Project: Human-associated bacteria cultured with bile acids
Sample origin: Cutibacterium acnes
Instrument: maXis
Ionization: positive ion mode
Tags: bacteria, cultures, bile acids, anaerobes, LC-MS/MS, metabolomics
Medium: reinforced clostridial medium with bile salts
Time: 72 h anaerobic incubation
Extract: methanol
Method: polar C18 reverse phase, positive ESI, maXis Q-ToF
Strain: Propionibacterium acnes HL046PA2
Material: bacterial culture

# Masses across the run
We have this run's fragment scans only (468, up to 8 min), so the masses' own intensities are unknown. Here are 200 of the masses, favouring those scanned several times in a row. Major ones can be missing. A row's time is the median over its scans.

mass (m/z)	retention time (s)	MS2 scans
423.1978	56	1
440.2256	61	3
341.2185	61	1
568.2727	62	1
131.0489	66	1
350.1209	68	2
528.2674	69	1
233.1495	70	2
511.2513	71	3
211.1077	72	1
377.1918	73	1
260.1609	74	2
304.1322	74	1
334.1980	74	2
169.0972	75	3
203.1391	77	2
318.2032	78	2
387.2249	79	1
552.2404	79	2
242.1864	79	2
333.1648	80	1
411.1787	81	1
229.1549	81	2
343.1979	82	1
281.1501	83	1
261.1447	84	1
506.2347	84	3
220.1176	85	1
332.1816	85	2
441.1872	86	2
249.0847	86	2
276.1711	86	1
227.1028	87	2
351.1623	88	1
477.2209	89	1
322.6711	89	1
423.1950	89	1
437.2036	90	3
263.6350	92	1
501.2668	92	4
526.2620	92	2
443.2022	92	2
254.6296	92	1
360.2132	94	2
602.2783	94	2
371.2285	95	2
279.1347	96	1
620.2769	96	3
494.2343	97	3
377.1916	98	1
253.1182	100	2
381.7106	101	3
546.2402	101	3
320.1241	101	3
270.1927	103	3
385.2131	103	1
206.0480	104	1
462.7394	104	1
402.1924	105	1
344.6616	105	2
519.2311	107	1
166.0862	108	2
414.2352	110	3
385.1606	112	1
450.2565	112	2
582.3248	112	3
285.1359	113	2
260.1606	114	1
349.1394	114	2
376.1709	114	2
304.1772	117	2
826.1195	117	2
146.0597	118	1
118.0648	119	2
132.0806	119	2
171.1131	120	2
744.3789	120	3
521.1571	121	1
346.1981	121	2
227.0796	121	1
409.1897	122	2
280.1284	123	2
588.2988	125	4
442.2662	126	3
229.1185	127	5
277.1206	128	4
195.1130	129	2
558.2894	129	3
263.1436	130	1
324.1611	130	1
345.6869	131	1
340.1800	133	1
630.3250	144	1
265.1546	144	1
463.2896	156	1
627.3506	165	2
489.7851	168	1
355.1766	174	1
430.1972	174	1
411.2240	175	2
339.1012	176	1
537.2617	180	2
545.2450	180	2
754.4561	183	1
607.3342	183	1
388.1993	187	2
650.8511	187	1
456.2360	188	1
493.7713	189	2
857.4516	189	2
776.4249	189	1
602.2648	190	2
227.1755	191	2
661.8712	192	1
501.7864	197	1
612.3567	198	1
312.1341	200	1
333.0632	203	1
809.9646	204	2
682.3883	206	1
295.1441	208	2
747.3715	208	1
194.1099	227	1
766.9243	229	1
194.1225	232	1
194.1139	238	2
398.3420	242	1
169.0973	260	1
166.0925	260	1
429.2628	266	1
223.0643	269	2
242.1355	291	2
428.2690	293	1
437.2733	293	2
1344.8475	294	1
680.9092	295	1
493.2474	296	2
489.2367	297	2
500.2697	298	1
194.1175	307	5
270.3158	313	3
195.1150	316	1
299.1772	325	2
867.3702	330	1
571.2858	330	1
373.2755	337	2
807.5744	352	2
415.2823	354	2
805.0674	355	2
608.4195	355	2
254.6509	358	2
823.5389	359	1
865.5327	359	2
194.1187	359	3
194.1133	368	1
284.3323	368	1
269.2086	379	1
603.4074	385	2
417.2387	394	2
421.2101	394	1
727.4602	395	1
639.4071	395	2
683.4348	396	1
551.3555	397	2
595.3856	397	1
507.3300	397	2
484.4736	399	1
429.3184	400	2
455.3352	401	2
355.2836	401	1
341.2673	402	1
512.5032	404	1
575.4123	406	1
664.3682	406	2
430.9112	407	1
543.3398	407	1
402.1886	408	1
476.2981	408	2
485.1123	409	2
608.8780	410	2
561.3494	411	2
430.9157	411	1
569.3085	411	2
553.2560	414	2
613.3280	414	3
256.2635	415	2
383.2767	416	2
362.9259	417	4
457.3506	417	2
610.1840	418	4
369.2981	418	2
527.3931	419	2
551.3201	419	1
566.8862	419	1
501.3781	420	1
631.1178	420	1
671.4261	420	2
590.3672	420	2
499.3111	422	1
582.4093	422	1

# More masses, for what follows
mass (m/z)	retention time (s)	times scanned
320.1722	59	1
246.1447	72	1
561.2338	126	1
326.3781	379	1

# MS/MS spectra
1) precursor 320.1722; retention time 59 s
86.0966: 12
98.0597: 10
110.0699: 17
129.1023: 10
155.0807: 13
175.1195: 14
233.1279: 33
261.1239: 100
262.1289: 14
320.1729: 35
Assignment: [M+H]+ of C15H21N5O3; a weak lead is N=C(N)NCCCC1NC(=O)C(Cc2ccc(O)cc2)NC1=O or something close to it. Estimated probability 0.61.
Peak assignments: 86.0966: C5H12N+; 98.0597: C5H8NO+; 129.1023: C6H13N2O+; 155.0807: C7H11N2O2+; 175.1195: C6H15N4O2+; 233.1279: C13H17N2O2+ loss of C2H5N3O; 261.1239: C14H17N2O3+ loss of CH5N3; 320.1729: precursor

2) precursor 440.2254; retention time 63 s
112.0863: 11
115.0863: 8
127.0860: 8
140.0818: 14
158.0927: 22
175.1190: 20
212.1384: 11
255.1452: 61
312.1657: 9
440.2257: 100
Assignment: C18H30N7O6+; most likely C18H29N7O6 as [M+H]+. No structure assigned. Estimated probability 0.97. Class: Polypeptides.
Chance of each structure for C18H29N7O6 [M+H]+: 0.16 N=C(N)NCCCC(NC(=O)C1CCCN1C(=O)CNC(=O)C1CCC(=O)N1)C(=O)O (in silico); 0.84 not listed
Peak assignments: 112.0863: C5H10N3+; 115.0863: C5H11N2O+; 127.0860: C6H11N2O+; 140.0818: C6H10N3O+; 158.0927: C6H12N3O2+; 175.1190: C6H15N4O2+; 212.1384: C10H18N3O2+; 255.1452: C11H19N4O3+; 312.1657: C13H22N5O4+; 440.2257: precursor

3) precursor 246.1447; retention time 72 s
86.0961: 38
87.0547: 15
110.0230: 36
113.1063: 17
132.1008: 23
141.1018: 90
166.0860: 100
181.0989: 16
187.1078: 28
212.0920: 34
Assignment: [M+H]+ of C10H19N3O4; a weak lead is Asn-Leu, CC(C)CC(NC(=O)C(N)CC(N)=O)C(=O)O or something close to it. Estimated probability 0.52. Class: Carboxylic acids and derivatives.
Chance of each structure for C10H19N3O4 [M+H]+: 0.40 Asn-Leu, CC(C)CC(NC(=O)C(N)CC(N)=O)C(=O)O; 0.05 Asparaginyl-Isoleucine, CCC(C)C(NC(=O)C(N)CC(N)=O)C(=O)O; 0.55 not listed
Peak assignments: 86.0961: C5H12N+; 87.0547: C3H7N2O+; 110.0230: C5H4NO2+; 113.1063: C6H13N2+; 141.1018: C7H13N2O+; 166.0860: C9H12NO2+; 187.1078: C8H15N2O3+ loss of C2H5NO

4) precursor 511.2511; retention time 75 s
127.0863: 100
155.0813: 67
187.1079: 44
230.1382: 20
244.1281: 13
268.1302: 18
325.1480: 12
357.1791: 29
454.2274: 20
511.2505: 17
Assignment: [M+H]+ of C22H34N6O8; a weak lead is CC(NC(=O)C1CCCN1C(=O)CNC(=O)C1CC(O)CN1C(=O)C1CCCN1C(=O)CN)C(=O)O or something close to it. Estimated probability 0.69. Class: Polypeptides.
Peak assignments: 127.0863: C6H11N2O+; 155.0813: C7H11N2O2+; 187.1079: C8H15N2O3+; 230.1382: C11H20NO4+; 244.1281: C10H18N3O4+; 268.1302: C12H18N3O4+; 454.2274: C20H32N5O7+ loss of C2H3NO; 511.2505: precursor

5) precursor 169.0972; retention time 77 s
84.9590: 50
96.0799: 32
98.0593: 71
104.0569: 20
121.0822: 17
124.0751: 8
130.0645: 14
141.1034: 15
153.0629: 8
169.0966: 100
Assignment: C8H13N2O2+; most likely C8H12N2O2 as [M+H]+. No structure assigned.

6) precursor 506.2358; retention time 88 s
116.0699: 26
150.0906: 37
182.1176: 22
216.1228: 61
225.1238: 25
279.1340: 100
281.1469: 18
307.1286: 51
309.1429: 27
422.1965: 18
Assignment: C21H36N3O11+; most likely C21H35N3O11 as [M+H]+. No structure assigned. Estimated probability 0.76.
Chance of each structure for C21H35N3O11 [M+H]+: 0.13 CC(C)C(NCC(=O)C(O)C(O)C(O)CO)C(=O)NC(CCC(=O)O)C(=O)N1CCCC1C(=O)O (in silico); 0.87 not listed
Peak assignments: 116.0699: C5H10NO2+; 150.0906: C9H12NO+; 182.1176: C10H16NO2+; 216.1228: C10H18NO4+; 225.1238: C11H17N2O3+; 279.1340: C14H19N2O4+; 309.1429: C15H21N2O5+

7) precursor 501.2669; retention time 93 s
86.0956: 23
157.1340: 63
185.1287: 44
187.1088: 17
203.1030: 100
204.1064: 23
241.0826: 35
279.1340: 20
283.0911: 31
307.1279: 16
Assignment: C21H37N6O8+; most likely C21H36N6O8 as [M+H]+. No structure assigned. Estimated probability 0.95. Class: Polypeptides.
Chance of each structure for C21H36N6O8 [M+H]+: 0.10 CC(C)CC(NC(=O)C(C)N)C(=O)NC(CC(N)=O)C(=O)N1CCCC1C(=O)NC(CO)C(=O)O (in silico); 0.90 not listed
Peak assignments: 86.0956: C5H12N+; 157.1340: C8H17N2O+; 185.1287: C9H17N2O2+; 187.1088: C8H15N2O3+; 279.1340: C14H19N2O4+; 307.1279: C15H19N2O5+

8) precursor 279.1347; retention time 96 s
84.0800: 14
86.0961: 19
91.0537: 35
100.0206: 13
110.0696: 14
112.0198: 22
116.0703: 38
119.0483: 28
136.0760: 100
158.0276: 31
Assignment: tyrosyl-proline, NC(Cc1ccc(O)cc1)C(=O)N1CCCC1C(=O)O or a close isomer (C14H18N2O4, [M+H]+). Estimated probability 0.91. Class: Carboxylic acids and derivatives.
Peak assignments: 84.0800: C5H10N+; 86.0961: C5H12N+; 91.0537: C7H7+; 116.0703: C5H10NO2+; 119.0483: C8H7O+; 136.0760: C8H10NO+

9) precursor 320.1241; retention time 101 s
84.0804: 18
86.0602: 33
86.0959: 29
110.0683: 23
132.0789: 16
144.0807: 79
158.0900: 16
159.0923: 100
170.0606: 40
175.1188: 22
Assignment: Likely Tryptophyl-Aspartate, NC(Cc1c[nH]c2ccccc12)C(=O)NC(CC(=O)O)C(=O)O or a close isomer (C15H17N3O5, [M+H]+). Estimated probability 0.71. Class: Carboxylic acids and derivatives.
Peak assignments: 84.0804: C5H10N+; 86.0602: C4H8NO+; 86.0959: C5H12N+; 144.0807: C10H10N+; 159.0923: C10H11N2+; 170.0606: C11H8NO+

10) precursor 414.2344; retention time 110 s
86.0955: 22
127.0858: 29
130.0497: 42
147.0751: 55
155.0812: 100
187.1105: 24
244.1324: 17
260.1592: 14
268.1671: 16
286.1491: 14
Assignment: C18H32N5O6+; most likely C18H31N5O6 as [M+H]+. No structure assigned. Estimated probability 0.92. Class: Polypeptides.
Chance of each structure for C18H31N5O6 [M+H]+: 0.19 CC(C)CC(NC(=O)CNC(=O)C1CCCN1)C(=O)NC(CCC(N)=O)C(=O)O; 0.05 CCC(C)C(NC(=O)CNC(=O)C1CCCN1)C(=O)NC(CCC(N)=O)C(=O)O (in silico); 0.76 not listed
Peak assignments: 86.0955: C5H12N+; 127.0858: C6H11N2O+; 130.0497: C5H8NO3+; 155.0812: C7H11N2O2+; 187.1105: C11H13N3+•; 244.1324: C15H18NO2+; 260.1592: C11H22N3O4+

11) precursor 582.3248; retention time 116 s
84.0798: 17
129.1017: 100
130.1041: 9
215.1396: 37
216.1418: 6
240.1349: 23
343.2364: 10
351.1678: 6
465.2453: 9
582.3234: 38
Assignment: C26H44N7O8+; most likely C26H43N7O8 as [M+H]+. No structure assigned. Estimated probability 0.97. Class: Polypeptides.
Peak assignments: 129.1017: C6H13N2O+; 215.1396: C10H19N2O3+; 240.1349: C11H18N3O3+; 465.2453: C21H33N6O6+; 582.3234: precursor

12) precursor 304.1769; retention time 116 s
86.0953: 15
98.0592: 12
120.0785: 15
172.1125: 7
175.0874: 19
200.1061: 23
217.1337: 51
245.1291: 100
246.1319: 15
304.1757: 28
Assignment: Likely N=C(N)NCCCC1NC(=O)C(Cc2ccccc2)NC1=O or a close isomer (C15H21N5O2, [M+H]+). Estimated probability 0.75. Class: Carboxylic acids and derivatives.
Peak assignments: 98.0592: C5H8NO+; 172.1125: C12H14N+; 175.0874: C10H11N2O+; 200.1061: C13H14NO+; 217.1337: C13H17N2O+ loss of C2H5N3O; 245.1291: C14H17N2O2+ loss of CH5N3; 304.1757: precursor

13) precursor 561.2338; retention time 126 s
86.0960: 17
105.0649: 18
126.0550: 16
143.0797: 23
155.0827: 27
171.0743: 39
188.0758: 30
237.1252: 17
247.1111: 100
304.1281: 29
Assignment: [M+NH4]+ of C23H34N3O10P; a weak lead is phosphoramidon, CC(C)CC(NP(=O)(O)OC1OC(C)C(O)C(O)C1O)C(=O)NC(Cc1c[nH]c2ccccc12)C(=O)O or something close to it. A better scan would help confirm this. Estimated probability 0.62.
Chance of each structure for C23H34N3O10P [M+NH4]+: 0.30 phosphoramidon, CC(C)CC(NP(=O)(O)OC1OC(C)C(O)C(O)C1O)C(=O)NC(Cc1c[nH]c2ccccc12)C(=O)O; 0.70 not listed
Peak assignments: 86.0960: C5H12N+; 105.0649: C3H9N2O2+; 126.0550: C6H8NO2+; 155.0827: C5H16O3P+

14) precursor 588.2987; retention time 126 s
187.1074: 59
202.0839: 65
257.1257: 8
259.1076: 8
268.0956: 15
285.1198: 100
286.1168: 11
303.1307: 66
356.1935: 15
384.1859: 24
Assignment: C24H42N7O10+; most likely C24H41N7O10 as [M+H]+. No structure assigned. Estimated probability 0.95. Class: Carboxylic acids and derivatives.
Peak assignments: 187.1074: C8H15N2O3+; 202.0839: C8H8N7+; 259.1076: C14H15N2O3+; 285.1198: C11H17N4O5+; 303.1307: C11H19N4O6+

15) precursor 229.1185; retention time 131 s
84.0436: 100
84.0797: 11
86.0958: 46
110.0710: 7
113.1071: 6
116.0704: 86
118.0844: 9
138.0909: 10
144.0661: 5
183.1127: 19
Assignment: C10H17N2O4+; most likely C10H16N2O4 as [M+H]+. No structure assigned. Estimated probability 0.76. Class: Carboxylic acids and derivatives.
Peak assignments: 84.0436: C4H6NO+; 86.0958: C5H12N+; 113.1071: C6H13N2+; 116.0704: C5H10NO2+; 138.0909: C8H12NO+ loss of C2H5NO3; 144.0661: C6H10NO3+ loss of C4H7NO; 183.1127: C9H15N2O2+ loss of CH2O2

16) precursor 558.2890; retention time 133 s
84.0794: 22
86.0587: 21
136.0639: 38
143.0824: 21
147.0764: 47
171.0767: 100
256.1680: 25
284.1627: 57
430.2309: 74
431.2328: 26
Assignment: C23H40N7O9+; most likely C23H39N7O9 as [M+H]+. No structure assigned. Estimated probability 0.91. Class: Carboxylic acids and derivatives. A better scan would help confirm this.
Peak assignments: 136.0639: C7H8N2O+•; 143.0824: C6H11N2O2+; 147.0764: C5H11N2O3+; 171.0767: C7H11N2O3+; 284.1627: C14H18N7+

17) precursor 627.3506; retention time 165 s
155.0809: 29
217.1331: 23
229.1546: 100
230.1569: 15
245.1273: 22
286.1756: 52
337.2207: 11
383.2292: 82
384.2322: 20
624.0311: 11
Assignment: Likely Isoleucine, L-prolyl-phenylalanyl-prolylglycyl-prolyl-, CCC(C)C(NC(=O)C1CCCN1C(=O)CNC(=O)C1CCCN1C(=O)C(Cc1ccccc1)NC(=O)C1CCCN1)C(=O)O or a close isomer (C32H46N6O7, [M+H]+). Estimated probability 0.70. Class: Polypeptides.
Peak assignments: 155.0809: C7H11N2O2+; 217.1331: C13H17N2O+; 229.1546: C11H21N2O3+; 286.1756: C13H24N3O4+; 383.2292: C18H31N4O5+

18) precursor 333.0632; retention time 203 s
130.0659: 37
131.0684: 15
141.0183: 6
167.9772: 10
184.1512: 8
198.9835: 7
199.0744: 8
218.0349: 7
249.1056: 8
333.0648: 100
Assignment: Likely Sulfadimethoxine, COc1cc(NS(=O)(=O)c2ccc(N)cc2)nc(OC)n1 or a close isomer (C12H14N4O4S, [M+Na]+). This ion alone may not settle the call. Estimated probability 0.78.
Peak assignments: 130.0659: C9H8N+; 141.0183: C6H5O4+; 218.0349: C8H9N3NaOS+; 333.0648: precursor

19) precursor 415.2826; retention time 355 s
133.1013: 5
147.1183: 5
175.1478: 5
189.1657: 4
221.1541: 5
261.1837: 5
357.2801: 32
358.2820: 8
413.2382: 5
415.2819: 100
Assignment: Formula C24H40O4, ion [M+Na]+. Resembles Deoxycholic acid (CC(CCC(=O)O)C1CCC2C3CCC4CC(O)CCC4(C)C3CC(O)C12C) but not peak for peak; possibly an isomer. The spectrum does not separate it from Isodeoxycholic acid (CC(CCC(=O)O)C1CCC2C3C(O)CC4CCCCC4(C)C3CC(O)C12C). Compound class: Lipids and lipid-like molecules / Steroids and steroid derivatives.
Peak assignments: 133.1013: C10H13+; 175.1478: C13H19+; 221.1541: C14H21O2+; 357.2801: C24H37O2+

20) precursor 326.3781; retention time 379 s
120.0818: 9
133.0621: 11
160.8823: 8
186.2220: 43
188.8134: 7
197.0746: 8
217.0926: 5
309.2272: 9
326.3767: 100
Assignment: [M]+ of C22H48N; a weak lead is Didecyl-dimethylammonium, CCCCCCCCCC[N+](C)(C)CCCCCCCCCC or something close to it.

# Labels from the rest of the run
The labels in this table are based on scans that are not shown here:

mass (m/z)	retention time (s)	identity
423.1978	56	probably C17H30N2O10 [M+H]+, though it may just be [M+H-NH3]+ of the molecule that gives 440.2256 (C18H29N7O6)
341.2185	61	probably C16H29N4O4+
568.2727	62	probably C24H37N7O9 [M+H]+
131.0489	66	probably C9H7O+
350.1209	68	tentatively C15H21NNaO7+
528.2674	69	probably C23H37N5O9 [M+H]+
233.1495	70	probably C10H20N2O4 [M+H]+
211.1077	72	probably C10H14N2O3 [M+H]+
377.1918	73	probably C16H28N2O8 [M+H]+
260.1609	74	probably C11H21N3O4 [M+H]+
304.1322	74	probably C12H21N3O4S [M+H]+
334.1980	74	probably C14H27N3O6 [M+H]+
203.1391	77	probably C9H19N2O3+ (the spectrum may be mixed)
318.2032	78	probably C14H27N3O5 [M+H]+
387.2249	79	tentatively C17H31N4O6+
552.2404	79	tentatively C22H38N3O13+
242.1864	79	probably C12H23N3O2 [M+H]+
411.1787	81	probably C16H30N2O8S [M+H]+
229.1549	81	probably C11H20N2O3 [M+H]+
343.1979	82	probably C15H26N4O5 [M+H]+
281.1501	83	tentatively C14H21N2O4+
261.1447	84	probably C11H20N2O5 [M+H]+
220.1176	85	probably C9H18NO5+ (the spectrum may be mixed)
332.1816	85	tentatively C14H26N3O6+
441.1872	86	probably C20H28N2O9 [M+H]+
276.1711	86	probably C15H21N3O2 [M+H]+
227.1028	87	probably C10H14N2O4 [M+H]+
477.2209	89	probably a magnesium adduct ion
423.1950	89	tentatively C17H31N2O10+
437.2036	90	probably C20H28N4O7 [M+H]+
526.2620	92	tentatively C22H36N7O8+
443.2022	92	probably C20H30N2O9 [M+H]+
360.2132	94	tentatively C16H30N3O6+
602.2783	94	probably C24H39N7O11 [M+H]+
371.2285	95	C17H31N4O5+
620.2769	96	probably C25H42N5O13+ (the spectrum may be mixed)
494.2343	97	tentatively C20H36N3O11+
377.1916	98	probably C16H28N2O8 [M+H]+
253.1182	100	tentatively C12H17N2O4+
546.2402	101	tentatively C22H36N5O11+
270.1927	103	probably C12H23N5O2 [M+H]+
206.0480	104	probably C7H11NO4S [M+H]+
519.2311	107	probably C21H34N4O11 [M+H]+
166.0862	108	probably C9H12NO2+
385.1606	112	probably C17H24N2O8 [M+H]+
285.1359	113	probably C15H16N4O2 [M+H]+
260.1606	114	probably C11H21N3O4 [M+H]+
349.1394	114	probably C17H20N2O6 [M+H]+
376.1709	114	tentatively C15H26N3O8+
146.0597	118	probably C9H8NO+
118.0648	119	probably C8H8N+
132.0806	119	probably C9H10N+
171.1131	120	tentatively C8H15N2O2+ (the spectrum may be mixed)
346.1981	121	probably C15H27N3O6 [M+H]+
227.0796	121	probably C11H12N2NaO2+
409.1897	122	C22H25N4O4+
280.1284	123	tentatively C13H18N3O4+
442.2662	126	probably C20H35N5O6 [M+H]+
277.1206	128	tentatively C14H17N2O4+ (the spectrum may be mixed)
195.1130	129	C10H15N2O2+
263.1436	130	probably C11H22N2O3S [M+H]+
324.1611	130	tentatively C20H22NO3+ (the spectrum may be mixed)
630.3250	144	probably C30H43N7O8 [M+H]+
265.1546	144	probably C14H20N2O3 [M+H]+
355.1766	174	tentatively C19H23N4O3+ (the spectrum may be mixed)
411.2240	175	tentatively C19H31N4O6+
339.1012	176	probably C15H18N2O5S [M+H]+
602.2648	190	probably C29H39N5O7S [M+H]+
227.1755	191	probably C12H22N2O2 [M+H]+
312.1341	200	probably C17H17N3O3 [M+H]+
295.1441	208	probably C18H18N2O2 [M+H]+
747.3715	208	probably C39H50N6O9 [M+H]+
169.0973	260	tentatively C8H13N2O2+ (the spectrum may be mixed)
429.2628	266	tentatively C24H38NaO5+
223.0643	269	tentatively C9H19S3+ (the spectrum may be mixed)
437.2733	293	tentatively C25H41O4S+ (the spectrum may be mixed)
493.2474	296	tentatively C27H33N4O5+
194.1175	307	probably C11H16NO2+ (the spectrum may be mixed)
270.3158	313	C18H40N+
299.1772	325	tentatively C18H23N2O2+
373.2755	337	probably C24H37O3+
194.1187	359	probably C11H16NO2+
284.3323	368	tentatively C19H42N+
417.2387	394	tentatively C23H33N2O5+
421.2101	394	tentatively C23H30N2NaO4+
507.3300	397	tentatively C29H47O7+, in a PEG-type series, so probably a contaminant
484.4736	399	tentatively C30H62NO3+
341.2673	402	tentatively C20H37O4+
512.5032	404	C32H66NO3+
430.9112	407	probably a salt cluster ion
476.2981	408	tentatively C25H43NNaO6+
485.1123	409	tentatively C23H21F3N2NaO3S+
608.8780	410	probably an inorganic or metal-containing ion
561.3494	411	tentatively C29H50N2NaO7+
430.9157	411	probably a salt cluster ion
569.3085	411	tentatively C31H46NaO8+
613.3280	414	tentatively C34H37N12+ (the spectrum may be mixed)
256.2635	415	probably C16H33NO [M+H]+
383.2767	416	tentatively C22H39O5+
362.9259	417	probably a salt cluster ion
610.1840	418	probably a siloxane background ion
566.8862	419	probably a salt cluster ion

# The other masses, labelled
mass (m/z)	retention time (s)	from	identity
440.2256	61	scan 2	probably C18H29N7O6 [M+H]+
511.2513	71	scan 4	tentatively CC(NC(=O)C1CCCN1C(=O)CNC(=O)C1CC(O)CN1C(=O)C1CCCN1C(=O)CN)C(=O)O or an isomer, C22H34N6O8 [M+H]+
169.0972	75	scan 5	probably C8H12N2O2 [M+H]+
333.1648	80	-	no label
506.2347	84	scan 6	probably C21H35N3O11 [M+H]+
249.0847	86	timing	probably [M+Na]+ of the molecule that gives 227.1028 (C10H14N2O4)
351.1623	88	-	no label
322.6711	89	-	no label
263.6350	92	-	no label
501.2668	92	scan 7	probably C21H36N6O8 [M+H]+
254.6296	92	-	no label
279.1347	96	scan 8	tyrosyl-proline or an isomer, C14H18N2O4 [M+H]+
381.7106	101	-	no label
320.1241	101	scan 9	likely Tryptophyl-Aspartate or an isomer, C15H17N3O5 [M+H]+
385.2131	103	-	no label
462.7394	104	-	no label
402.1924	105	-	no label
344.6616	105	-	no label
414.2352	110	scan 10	probably C18H31N5O6 [M+H]+
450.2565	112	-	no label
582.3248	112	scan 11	probably C26H43N7O8 [M+H]+
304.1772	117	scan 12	likely N=C(N)NCCCC1NC(=O)C(Cc2ccccc2)NC1=O or an isomer, C15H21N5O2 [M+H]+
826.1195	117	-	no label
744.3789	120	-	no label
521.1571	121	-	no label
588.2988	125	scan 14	probably C24H41N7O10 [M+H]+
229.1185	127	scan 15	probably C10H16N2O4 [M+H]+
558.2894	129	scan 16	probably C23H39N7O9 [M+H]+
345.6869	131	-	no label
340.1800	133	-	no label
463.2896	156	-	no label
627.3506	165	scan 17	likely Isoleucine, L-prolyl-phenylalanyl-prolylglycyl-prolyl- or an isomer, C32H46N6O7 [M+H]+
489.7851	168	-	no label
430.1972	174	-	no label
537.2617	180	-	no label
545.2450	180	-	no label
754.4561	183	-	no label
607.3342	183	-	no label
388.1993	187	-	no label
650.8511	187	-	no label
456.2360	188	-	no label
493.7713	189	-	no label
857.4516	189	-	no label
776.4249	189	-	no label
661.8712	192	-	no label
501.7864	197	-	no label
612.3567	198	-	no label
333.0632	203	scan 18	likely Sulfadimethoxine or an isomer, C12H14N4O4S [M+Na]+, often an added standard
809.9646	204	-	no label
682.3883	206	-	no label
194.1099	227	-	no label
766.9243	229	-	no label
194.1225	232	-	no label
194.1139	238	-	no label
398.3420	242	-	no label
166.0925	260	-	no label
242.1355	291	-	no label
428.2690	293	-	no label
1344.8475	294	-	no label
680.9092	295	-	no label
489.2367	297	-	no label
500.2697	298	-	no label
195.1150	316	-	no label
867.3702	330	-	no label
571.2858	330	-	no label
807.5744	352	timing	probably [2M+Na]+ of the molecule that gives 415.2823 (tentatively Deoxycholic acid or an isomer)
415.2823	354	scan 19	tentatively Deoxycholic acid or an isomer, C24H40O4 [M+Na]+
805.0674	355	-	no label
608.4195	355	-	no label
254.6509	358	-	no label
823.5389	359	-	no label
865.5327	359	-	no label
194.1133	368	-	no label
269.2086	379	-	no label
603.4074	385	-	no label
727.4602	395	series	probably an ethoxylated polymer, one of a series 44.026 Da apart in neutral mass
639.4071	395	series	probably an ethoxylated polymer, one of a series 44.026 Da apart in neutral mass
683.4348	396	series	probably an ethoxylated polymer, one of a series 44.026 Da apart in neutral mass
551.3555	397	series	probably an ethoxylated polymer, one of a series 44.026 Da apart in neutral mass
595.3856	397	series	probably an ethoxylated polymer, one of a series 44.026 Da apart in neutral mass
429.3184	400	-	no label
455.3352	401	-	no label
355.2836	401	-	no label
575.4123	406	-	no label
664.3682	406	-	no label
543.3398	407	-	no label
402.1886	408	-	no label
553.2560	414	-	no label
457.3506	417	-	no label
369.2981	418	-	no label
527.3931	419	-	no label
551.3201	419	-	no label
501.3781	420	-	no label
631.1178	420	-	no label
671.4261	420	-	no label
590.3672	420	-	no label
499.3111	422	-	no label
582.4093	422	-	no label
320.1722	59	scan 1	tentatively N=C(N)NCCCC1NC(=O)C(Cc2ccc(O)cc2)NC1=O or an isomer, C15H21N5O3 [M+H]+
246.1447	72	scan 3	tentatively Asn-Leu or an isomer, C10H19N3O4 [M+H]+
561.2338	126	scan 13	tentatively phosphoramidon or an isomer, C23H34N3O10P [M+NH4]+
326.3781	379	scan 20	tentatively Didecyl-dimethylammonium or an isomer, C22H48N [M]+, usually a lab contaminant

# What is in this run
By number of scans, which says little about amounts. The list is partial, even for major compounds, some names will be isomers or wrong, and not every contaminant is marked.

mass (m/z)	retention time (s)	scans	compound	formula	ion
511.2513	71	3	tentatively CC(NC(=O)C1CCCN1C(=O)CNC(=O)C1CC(O)CN1C(=O)C1CCCN1C(=O)CN)C(=O)O or an isomer	C22H34N6O8	[M+H]+
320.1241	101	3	likely Tryptophyl-Aspartate or an isomer	C15H17N3O5	[M+H]+
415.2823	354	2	tentatively Deoxycholic acid or an isomer	C24H40O4	[M+Na]+
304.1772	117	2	likely N=C(N)NCCCC1NC(=O)C(Cc2ccccc2)NC1=O or an isomer	C15H21N5O2	[M+H]+
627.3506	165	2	likely Isoleucine, L-prolyl-phenylalanyl-prolylglycyl-prolyl- or an isomer	C32H46N6O7	[M+H]+
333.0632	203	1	likely Sulfadimethoxine or an isomer, often an added standard	C12H14N4O4S	[M+Na]+
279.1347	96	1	tyrosyl-proline or an isomer	C14H18N2O4	[M+H]+
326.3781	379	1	tentatively Didecyl-dimethylammonium or an isomer, usually a lab contaminant	C22H48N	[M]+
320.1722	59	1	tentatively N=C(N)NCCCC1NC(=O)C(Cc2ccc(O)cc2)NC1=O or an isomer	C15H21N5O3	[M+H]+
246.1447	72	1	tentatively Asn-Leu or an isomer	C10H19N3O4	[M+H]+
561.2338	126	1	tentatively phosphoramidon or an isomer	C23H34N3O10P	[M+NH4]+